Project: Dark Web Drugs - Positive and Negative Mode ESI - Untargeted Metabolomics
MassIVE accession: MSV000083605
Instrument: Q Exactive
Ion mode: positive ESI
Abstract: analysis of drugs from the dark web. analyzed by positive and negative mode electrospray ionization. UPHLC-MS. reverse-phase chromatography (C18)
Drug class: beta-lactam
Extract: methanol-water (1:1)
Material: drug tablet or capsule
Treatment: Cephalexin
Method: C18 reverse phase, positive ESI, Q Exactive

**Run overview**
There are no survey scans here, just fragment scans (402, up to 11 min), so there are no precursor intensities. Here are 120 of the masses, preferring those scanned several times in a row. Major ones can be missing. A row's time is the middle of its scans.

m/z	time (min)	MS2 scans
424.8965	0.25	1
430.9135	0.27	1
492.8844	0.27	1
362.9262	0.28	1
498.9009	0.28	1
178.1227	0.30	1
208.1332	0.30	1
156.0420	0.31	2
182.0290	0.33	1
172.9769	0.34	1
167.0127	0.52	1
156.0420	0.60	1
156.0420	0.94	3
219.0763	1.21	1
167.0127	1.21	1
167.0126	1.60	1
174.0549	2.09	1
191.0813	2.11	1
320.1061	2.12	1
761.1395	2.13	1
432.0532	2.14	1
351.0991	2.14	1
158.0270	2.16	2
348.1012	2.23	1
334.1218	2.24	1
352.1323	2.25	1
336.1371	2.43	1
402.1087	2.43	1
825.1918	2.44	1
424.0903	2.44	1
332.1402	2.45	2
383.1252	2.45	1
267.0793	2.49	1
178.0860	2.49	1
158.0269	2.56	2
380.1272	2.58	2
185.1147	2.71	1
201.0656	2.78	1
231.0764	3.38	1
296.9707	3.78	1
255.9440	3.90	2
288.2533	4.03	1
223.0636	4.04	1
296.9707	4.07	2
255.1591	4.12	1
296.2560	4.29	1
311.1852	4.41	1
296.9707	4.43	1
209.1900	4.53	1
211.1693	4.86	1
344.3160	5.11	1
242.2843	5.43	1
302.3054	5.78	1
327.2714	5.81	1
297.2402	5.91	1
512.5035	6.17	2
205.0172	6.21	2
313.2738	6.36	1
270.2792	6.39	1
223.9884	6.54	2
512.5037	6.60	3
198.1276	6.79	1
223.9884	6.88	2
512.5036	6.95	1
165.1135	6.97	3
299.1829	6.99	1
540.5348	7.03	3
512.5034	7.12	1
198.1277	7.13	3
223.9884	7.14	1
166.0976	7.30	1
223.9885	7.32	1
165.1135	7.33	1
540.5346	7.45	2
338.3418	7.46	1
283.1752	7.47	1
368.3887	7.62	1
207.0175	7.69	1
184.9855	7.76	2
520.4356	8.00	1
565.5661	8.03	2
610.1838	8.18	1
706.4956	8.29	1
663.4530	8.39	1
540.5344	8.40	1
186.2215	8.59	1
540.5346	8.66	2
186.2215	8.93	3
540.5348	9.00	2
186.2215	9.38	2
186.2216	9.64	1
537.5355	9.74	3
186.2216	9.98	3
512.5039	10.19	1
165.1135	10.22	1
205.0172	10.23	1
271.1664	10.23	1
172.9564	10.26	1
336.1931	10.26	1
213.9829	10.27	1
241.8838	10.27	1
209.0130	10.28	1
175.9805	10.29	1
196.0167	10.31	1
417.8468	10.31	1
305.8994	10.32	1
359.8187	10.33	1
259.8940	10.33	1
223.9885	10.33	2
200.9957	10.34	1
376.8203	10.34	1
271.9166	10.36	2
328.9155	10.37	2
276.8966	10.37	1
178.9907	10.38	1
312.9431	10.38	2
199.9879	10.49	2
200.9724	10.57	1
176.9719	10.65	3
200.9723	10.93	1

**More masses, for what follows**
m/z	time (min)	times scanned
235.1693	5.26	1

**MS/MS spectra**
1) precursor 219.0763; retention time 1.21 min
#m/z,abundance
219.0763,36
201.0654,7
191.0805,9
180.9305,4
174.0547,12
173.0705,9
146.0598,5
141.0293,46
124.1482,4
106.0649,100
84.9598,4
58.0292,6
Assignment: Tentatively 3,6-dioxo-5-phenylpiperazine-2-carbaldehyde, O=CC1NC(=O)C(c2ccccc2)NC1=O or a related isomer (C11H10N2O3, [M+H]+). (p = 0.63).
Peaks:
- 58.0292 C2H4NO+ (loss of C9H7NO2)
- 106.0649 C7H8N+ (loss of C4H3NO3)
- 141.0293 C5H5N2O3+ (loss of C6H6)
- 146.0598 C9H8NO+ (loss of C2H3NO2)
- 173.0705 C10H9N2O+ (loss of CH2O2)
- 174.0547 C10H8NO2+ (loss of CH3NO)
- 191.0805 C10H11N2O2+ (loss of CO)
- 201.0654 C11H9N2O2+ (loss of H2O)
- 219.0763 C11H11N2O3+ (precursor)

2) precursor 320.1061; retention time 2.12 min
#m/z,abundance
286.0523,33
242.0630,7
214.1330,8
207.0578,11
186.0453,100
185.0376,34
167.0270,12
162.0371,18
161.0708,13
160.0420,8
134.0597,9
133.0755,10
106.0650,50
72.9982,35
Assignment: Ion C15H18N3O3S+, likely [M+H]+ of C15H17N3O3S; structure open. (p = 0.88).
Peaks:
- 106.0650 C7H8N+
- 133.0755 C8H9N2+ (loss of C7H9NO3S)
- 134.0597 C8H8NO+ (loss of C7H10N2O2S)
- 160.0420 C6H10NO2S+ (loss of C9H8N2O)
- 161.0708 C9H9N2O+ (loss of C6H9NO2S)
- 162.0371 C9H8NS+ (loss of C6H10N2O3)
- 167.0270 C7H7N2OS+ (loss of C8H11NO2)
- 185.0376 C7H9N2O2S+ (loss of C8H9NO)
- 186.0453 C7H10N2O2S+•
- 207.0578 C10H11N2OS+ (loss of C5H7NO2)
- 214.1330 C13H16N3+ (loss of C2H2O3S)
- 242.0630 C14H12NOS+ (loss of CH6N2O2)

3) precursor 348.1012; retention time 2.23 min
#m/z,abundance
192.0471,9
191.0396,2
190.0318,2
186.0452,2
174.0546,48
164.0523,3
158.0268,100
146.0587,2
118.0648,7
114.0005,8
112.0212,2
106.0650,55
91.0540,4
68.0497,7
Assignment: Ion C16H18N3O4S+, likely [M+H]+ of C16H17N3O4S; structure open. (p = 1.00). Class: Lactams.
Peaks:
- 68.0497 C4H6N+
- 106.0650 C7H8N+
- 114.0005 C4H4NOS+
- 118.0648 C8H8N+
- 158.0268 C6H8NO2S+ (loss of C10H10N2O2)
- 174.0546 C10H8NO2+ (loss of C6H10N2O2S)
- 192.0471 C10H10NOS+ (loss of C6H8N2O3)

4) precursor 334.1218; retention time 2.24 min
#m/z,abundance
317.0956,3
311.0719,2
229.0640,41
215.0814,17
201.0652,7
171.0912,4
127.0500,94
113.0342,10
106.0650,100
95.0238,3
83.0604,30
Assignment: Ion C16H20N3O3S+; neutral C16H19N3O3S, RDBE 9; structure open.
Peaks:
- 83.0604 C4H7N2+
- 106.0650 C7H8N+
- 113.0342 C4H5N2O2+
- 127.0500 C5H7N2O2+
- 201.0652 C11H9N2O2+ (loss of C5H11NOS)
- 215.0814 C12H11N2O2+ (loss of C4H9NOS)
- 229.0640 C9H13N2O3S+ (loss of C7H7N)

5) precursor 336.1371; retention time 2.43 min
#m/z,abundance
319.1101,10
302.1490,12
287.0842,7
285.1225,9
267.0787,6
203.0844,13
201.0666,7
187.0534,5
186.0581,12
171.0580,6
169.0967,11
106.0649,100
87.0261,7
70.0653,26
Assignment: Ion C16H22N3O3S+, likely [M+H]+ of C16H21N3O3S; structure open. (p = 0.91).
Peaks:
- 70.0653 C4H8N+
- 87.0261 C4H7S+
- 106.0649 C7H8N+
- 169.0967 C8H13N2O2+ (loss of C8H9NOS)
- 171.0580 C7H11N2OS+ (loss of C9H11NO2)
- 186.0581 C8H12NO2S+ (loss of C8H10N2O)
- 201.0666 C11H9N2O2+ (loss of C5H13NOS)
- 203.0844 C8H15N2O2S+ (loss of C8H7NO)
- 267.0787 C12H15N2O3S+ (loss of C4H7N)
- 285.1225 C16H17N2O3+
- 287.0842 C15H15N2O2S+
- 302.1490 C16H20N3O3+ (loss of H2S)
- 319.1101 C16H19N2O3S+ (loss of NH3)

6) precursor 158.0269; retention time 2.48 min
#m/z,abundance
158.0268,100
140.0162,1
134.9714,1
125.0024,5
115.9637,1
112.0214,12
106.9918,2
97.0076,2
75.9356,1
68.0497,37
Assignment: Ion C6H8NO2S+, likely [M+H]+ of C6H7NO2S; structure open. (p = 0.86).
Peaks:
- 68.0497 C4H6N+ (loss of C2H2O2S)
- 112.0214 C5H6NS+ (loss of CH2O2)
- 158.0268 C6H8NO2S+ (precursor)

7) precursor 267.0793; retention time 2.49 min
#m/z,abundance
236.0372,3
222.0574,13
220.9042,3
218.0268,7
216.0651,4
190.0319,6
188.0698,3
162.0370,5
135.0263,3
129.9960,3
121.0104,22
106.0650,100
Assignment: Ion C12H15N2O3S+, likely [M+H]+ of C12H14N2O3S; structure open. (p = 0.87). Class: Carboxylic acids and derivatives.
Peaks:
- 106.0650 C7H8N+ (loss of C5H7NO3S)
- 121.0104 C7H5S+ (loss of C5H10N2O3)
- 162.0370 C9H8NS+ (loss of C3H7NO3)
- 190.0319 C10H8NOS+ (loss of C2H7NO2)
- 218.0268 C11H8NO2S+
- 222.0574 C11H12NO2S+ (loss of CH3NO)

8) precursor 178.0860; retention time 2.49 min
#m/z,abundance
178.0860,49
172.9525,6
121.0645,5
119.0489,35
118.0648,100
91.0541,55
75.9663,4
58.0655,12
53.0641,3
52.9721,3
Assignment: Ion C10H12NO2+, likely [M+H]+ of C10H11NO2; structure open. (p = 0.79).
Peaks:
- 58.0655 C3H8N+ (loss of C7H4O2)
- 91.0541 C7H7+ (loss of C3H5NO2)
- 118.0648 C8H8N+ (loss of C2H4O2)
- 119.0489 C8H7O+ (loss of C2H5NO)
- 121.0645 C8H9O+ (loss of C2H3NO)
- 178.0860 C10H12NO2+ (precursor)

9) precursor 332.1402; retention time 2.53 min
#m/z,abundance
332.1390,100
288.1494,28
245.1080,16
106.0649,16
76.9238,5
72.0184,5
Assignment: Ion C17H19FN3O3+, likely [M+H]+ of C17H18FN3O3; structure open. (p = 0.99). Class: Quinolines and derivatives.
Peaks:
- 106.0649 C7H8N+
- 288.1494 C16H19FN3O+ (loss of CO2)
- 332.1390 C17H19FN3O3+ (precursor)

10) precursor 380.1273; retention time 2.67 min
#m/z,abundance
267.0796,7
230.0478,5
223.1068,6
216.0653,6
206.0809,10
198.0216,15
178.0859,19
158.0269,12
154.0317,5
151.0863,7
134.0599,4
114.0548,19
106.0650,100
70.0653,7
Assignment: Ion C17H22N3O5S+, likely [M+H]+ of C17H21N3O5S; structure open. (p = 0.96). Class: Carboxylic acids and derivatives.
Peaks:
- 70.0653 C4H8N+
- 106.0650 C7H8N+
- 114.0548 C5H8NO2+
- 134.0599 C8H8NO+
- 151.0863 C8H11N2O+
- 154.0317 C7H8NOS+
- 158.0269 C6H8NO2S+
- 178.0859 C10H12NO2+
- 198.0216 C8H8NO3S+ (loss of C9H14N2O2)
- 206.0809 C11H12NO3+ (loss of C6H10N2O2S)
- 223.1068 C11H15N2O3+ (loss of C6H7NO2S)
- 230.0478 C9H12NO4S+ (loss of C8H10N2O)
- 267.0796 C12H15N2O3S+ (loss of C5H7NO2)
Possible structures for C17H21N3O5S [M+H]+ (probability):
- COC(=O)C(NC(=O)C(N)c1ccccc1)C1NC(C(=O)O)=C(C)CS1 (in silico), p=0.07
- COC1(NC(=O)C(N)c2ccccc2)C(=O)N2C(C(=O)O)C(C)(C)SC21, p=0.06
- other, p=0.87

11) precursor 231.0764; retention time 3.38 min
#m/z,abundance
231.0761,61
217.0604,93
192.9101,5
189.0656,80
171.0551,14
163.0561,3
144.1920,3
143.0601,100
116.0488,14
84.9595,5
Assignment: Ion C12H11N2O3+, likely [M+H]+ of C12H10N2O3; structure open. (p = 0.89).
Peaks:
- 116.0488 C8H6N+ (loss of C4H5NO3)
- 143.0601 C9H7N2+ (loss of C3H4O3)
- 171.0551 C10H7N2O+ (loss of C2H4O2)
- 189.0656 C10H9N2O2+ (loss of C2H2O)
- 217.0604 C11H9N2O3+ (loss of CH2)
- 231.0761 C12H11N2O3+ (precursor)

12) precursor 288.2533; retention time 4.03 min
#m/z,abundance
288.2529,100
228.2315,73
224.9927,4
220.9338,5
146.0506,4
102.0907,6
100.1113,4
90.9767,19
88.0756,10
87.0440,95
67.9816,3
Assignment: Ion C16H34NO3+, likely [M+H]+ of C16H33NO3; structure open. (p = 0.94).
Peaks:
- 87.0440 C4H7O2+
- 88.0756 C4H10NO+
- 100.1113 C6H14N+ (loss of C10H20O3)
- 102.0907 C5H12NO+ (loss of C11H22O2)
- 228.2315 C14H30NO+ (loss of C2H4O2)
- 288.2529 C16H34NO3+ (precursor)
Possible structures for C16H33NO3 [M+H]+ (probability):
- CCCCCCCCCCN(CCO)CCOC(C)=O (in silico), p=0.20
- other, p=0.80

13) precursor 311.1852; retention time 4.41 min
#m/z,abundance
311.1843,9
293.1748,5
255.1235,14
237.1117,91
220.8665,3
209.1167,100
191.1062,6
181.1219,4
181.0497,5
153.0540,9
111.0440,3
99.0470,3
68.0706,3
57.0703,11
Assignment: Ion C17H27O5+, likely [M+H]+ of C17H26O5; structure open. (p = 0.83).
Peaks:
- 57.0703 C4H9+
- 153.0540 C8H9O3+ (loss of C9H18O2)
- 181.0497 C9H9O4+ (loss of C8H18O)
- 191.1062 C12H15O2+ (loss of C5H12O3)
- 209.1167 C12H17O3+ (loss of C5H10O2)
- 237.1117 C13H17O4+ (loss of C4H10O)
- 255.1235 C13H19O5+ (loss of C4H8)
- 293.1748 C17H25O4+ (loss of H2O)
- 311.1843 C17H27O5+ (precursor)

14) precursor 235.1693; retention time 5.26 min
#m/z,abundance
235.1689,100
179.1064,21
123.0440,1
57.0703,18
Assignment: Likely 3,5-Ditert-butyl-4-hydroxybenzaldehyde, CC(C)(C)c1cc(C=O)cc(C(C)(C)C)c1O (C15H22O2, [M+H]+). (p = 0.88).
Peaks:
- 57.0703 C4H9+ (*C(C)(C)C)
- 123.0440 C7H7O2+ (loss of C8H16)
- 179.1064 C11H15O2+ (*c1cc(C=O)cc(C(C)(C)C)c1O)
- 235.1689 C15H23O2+ (precursor)
Possible structures for C15H22O2 [M+H]+ (probability):
- 3,5-Ditert-butyl-4-hydroxybenzaldehyde, CC(C)(C)c1cc(C=O)cc(C(C)(C)C)c1O, p=0.88
- 3,5-Di-tert-butylsalicylaldehyde, CC(C)(C)c1cc(C=O)c(O)c(C(C)(C)C)c1, p=0.06
- other, p=0.06

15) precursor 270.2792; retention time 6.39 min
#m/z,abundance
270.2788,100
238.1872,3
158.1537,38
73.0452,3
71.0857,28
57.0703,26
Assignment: Ion C17H36NO+, likely [M+H]+ of C17H35NO; structure open. (p = 0.97).
Peaks:
- 57.0703 C4H9+
- 71.0857 C5H11+ (loss of C12H25NO)
- 158.1537 C9H20NO+ (loss of C8H16)
- 270.2788 C17H36NO+ (precursor)
Possible structures for C17H35NO [M+H]+ (probability):
- N,N-bis(2-ethylhexyl)formamide, CCCCC(CC)CN(C=O)CC(CC)CCCC, p=0.28
- N,N-dioctylformamide, CCCCCCCCN(C=O)CCCCCCCC, p=0.06
- N-octylnonanamide, CCCCCCCCNC(=O)CCCCCCCC, p=0.04
- other, p=0.62

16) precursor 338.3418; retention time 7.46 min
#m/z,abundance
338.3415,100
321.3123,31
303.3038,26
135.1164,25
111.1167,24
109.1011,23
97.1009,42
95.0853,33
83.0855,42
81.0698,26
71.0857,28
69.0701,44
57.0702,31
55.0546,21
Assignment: Ion C22H44NO+, likely [M+H]+ of C22H43NO; structure open. (p = 0.92). Class: Fatty Acyls.
Peaks:
- 55.0546 C4H7+
- 57.0702 C4H9+
- 69.0701 C5H9+
- 71.0857 C5H11+
- 81.0698 C6H9+
- 83.0855 C6H11+
- 95.0853 C7H11+
- 97.1009 C7H13+
- 109.1011 C8H13+
- 111.1167 C8H15+
- 135.1164 C10H15+
- 303.3038 C22H39+ (loss of H2O + NH3)
- 338.3415 C22H44NO+ (precursor)

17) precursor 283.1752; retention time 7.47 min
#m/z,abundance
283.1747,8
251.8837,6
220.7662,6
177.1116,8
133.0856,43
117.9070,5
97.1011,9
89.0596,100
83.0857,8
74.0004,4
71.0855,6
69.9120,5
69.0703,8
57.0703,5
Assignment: [M+H]+ of C12H26O7: Hexaethylene glycol, OCCOCCOCCOCCOCCOCCO. (p = 0.90).
Peaks:
- 57.0703 C4H9+
- 69.0703 C5H9+
- 71.0855 C5H11+
- 83.0857 C6H11+
- 89.0596 C4H9O2+ (*CCOCCO)
- 97.1011 C7H13+
- 133.0856 C6H13O3+ (*CCOCCOCCO)
- 177.1116 C8H17O4+ (*CCOCCOCCOCCO)
- 283.1747 C12H27O7+ (precursor)
Possible structures for C12H26O7 [M+H]+ (probability):
- Hexaethylene glycol, OCCOCCOCCOCCOCCOCCO, p=0.90
- other, p=0.10

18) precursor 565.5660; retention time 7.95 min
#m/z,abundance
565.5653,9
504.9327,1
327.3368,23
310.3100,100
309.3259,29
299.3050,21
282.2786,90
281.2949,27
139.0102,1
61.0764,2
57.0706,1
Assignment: [M+H]+ of C36H72N2O2; probably N-[2-(hexadecanoylamino)ethyl]octadecanamide, CCCCCCCCCCCCCCCCCC(=O)NCCNC(=O)CCCCCCCCCCCCCCC or a near isomer. (p = 0.73). Class: Fatty Acyls.
Peaks:
- 281.2949 C18H37N2+
- 282.2786 C18H36NO+
- 299.3050 C18H39N2O+
- 309.3259 C20H41N2+
- 310.3100 C20H40NO+
- 327.3368 C20H43N2O+
- 565.5653 C36H73N2O2+ (precursor)

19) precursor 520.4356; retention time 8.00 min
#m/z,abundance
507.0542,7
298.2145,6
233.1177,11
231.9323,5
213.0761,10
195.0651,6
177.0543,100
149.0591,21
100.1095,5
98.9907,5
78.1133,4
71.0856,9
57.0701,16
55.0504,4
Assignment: Ion C32H58NO4+, likely [M+NH4]+ of C32H54O4; structure open. (p = 0.96).
Peaks:
- 57.0701 C4H9+
- 71.0856 C5H11+
- 149.0591 C9H9O2+
- 177.0543 C10H9O3+
- 195.0651 C10H11O4+
- 233.1177 C14H17O3+

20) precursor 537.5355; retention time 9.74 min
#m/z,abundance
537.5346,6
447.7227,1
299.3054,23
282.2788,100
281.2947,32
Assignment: [M+H]+ of C34H68N2O2; probably N-[2-(hexadecanoylamino)ethyl]hexadecanamide, CCCCCCCCCCCCCCCC(=O)NCCNC(=O)CCCCCCCCCCCCCCC or a near isomer. (p = 0.73). Class: Fatty Acyls.
Peaks:
- 281.2947 C18H37N2+
- 282.2788 C18H36NO+
- 299.3054 C18H39N2O+
- 537.5346 C34H69N2O2+ (precursor)

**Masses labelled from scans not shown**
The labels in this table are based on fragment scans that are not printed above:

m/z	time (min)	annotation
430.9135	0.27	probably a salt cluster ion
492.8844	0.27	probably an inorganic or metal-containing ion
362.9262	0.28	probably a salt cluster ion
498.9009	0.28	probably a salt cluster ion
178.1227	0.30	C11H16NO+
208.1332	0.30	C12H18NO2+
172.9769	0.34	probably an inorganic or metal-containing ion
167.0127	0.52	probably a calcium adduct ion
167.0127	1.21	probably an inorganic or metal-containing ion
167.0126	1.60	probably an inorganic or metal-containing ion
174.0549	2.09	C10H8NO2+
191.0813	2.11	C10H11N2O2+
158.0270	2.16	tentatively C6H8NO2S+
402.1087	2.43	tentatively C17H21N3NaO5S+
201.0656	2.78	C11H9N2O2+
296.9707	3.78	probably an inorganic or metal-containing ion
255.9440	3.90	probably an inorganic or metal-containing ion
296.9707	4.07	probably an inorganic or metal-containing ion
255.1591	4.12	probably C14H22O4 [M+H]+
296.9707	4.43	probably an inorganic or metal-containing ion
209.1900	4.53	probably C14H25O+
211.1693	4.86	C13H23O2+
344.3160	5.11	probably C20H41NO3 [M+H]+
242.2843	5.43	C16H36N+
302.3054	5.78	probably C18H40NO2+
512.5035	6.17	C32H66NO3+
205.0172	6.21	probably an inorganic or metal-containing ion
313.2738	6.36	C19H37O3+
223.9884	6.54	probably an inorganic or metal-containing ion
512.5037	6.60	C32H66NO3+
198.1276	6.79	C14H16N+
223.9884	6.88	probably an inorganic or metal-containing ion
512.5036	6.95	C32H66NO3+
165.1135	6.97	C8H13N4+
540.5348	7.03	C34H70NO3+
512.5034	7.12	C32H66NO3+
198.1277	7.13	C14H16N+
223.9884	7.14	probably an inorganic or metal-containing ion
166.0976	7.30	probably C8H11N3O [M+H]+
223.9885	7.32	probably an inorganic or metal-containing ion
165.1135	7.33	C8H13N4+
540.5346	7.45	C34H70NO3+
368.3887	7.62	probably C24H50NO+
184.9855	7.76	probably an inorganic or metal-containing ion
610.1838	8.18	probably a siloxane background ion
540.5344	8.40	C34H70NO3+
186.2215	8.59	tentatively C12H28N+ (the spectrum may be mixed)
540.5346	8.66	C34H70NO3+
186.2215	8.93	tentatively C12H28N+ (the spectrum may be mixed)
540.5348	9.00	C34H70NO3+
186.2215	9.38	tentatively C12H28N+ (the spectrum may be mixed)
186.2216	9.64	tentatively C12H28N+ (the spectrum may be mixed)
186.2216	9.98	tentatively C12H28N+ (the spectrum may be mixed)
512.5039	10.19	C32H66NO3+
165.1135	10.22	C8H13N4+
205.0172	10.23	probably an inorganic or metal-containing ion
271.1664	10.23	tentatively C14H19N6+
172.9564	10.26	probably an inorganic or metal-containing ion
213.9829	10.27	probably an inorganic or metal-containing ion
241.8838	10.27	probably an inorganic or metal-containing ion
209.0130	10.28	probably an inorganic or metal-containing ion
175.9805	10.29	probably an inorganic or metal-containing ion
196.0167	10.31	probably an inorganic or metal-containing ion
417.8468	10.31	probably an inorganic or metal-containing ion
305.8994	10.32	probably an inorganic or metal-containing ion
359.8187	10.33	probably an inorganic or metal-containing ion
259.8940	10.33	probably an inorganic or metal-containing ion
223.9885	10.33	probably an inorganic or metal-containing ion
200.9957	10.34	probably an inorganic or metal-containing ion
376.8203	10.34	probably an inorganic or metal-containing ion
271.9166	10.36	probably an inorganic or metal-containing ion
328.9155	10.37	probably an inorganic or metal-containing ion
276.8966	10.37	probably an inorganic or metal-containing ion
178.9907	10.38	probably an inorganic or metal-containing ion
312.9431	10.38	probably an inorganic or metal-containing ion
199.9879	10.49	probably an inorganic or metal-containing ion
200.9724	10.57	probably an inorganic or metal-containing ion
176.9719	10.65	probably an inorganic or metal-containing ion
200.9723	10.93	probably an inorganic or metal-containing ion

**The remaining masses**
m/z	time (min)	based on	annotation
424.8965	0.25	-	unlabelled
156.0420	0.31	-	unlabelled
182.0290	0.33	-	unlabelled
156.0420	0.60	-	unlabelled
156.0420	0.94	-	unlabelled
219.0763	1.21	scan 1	tentatively 3,6-dioxo-5-phenylpiperazine-2-carbaldehyde or an isomer, C11H10N2O3 [M+H]+
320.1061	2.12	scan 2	probably C15H17N3O3S [M+H]+
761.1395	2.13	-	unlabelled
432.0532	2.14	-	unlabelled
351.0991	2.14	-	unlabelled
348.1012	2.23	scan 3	probably C16H17N3O4S [M+H]+
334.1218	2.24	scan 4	C16H20N3O3S+
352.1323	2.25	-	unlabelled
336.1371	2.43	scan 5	probably C16H21N3O3S [M+H]+
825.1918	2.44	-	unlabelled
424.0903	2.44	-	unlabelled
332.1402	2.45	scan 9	probably C17H18FN3O3 [M+H]+
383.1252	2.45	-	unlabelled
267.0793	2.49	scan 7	probably C12H14N2O3S [M+H]+
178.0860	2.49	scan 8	probably C10H11NO2 [M+H]+
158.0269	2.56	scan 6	probably C6H7NO2S [M+H]+
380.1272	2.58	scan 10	probably C17H21N3O5S [M+H]+
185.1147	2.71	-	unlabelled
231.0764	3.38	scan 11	probably C12H10N2O3 [M+H]+
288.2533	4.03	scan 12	probably C16H33NO3 [M+H]+
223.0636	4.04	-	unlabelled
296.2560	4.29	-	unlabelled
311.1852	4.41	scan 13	probably C17H26O5 [M+H]+
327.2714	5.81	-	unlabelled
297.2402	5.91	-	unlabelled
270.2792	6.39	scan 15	probably C17H35NO [M+H]+
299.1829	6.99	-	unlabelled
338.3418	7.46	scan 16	probably C22H43NO [M+H]+
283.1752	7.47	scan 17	Hexaethylene glycol, C12H26O7 [M+H]+, usually a lab contaminant
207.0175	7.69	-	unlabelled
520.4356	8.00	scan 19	probably C32H54O4 [M+NH4]+
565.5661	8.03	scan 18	likely N-[2-(hexadecanoylamino)ethyl]octadecanamide or an isomer, C36H72N2O2 [M+H]+, usually a lab contaminant
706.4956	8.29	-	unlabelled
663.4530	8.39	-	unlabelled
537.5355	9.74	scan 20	likely N-[2-(hexadecanoylamino)ethyl]hexadecanamide or an isomer, C34H68N2O2 [M+H]+, usually a lab contaminant
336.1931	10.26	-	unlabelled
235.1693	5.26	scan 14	likely 3,5-Ditert-butyl-4-hydroxybenzaldehyde, C15H22O2 [M+H]+, usually a lab contaminant

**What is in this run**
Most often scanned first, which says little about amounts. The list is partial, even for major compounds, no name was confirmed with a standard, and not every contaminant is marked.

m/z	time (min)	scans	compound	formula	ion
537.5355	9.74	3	likely N-[2-(hexadecanoylamino)ethyl]hexadecanamide or an isomer, usually a lab contaminant	C34H68N2O2	[M+H]+
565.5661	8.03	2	likely N-[2-(hexadecanoylamino)ethyl]octadecanamide or an isomer, usually a lab contaminant	C36H72N2O2	[M+H]+
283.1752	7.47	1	Hexaethylene glycol, usually a lab contaminant	C12H26O7	[M+H]+
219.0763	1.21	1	tentatively 3,6-dioxo-5-phenylpiperazine-2-carbaldehyde or an isomer	C11H10N2O3	[M+H]+
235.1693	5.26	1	likely 3,5-Ditert-butyl-4-hydroxybenzaldehyde, usually a lab contaminant	C15H22O2	[M+H]+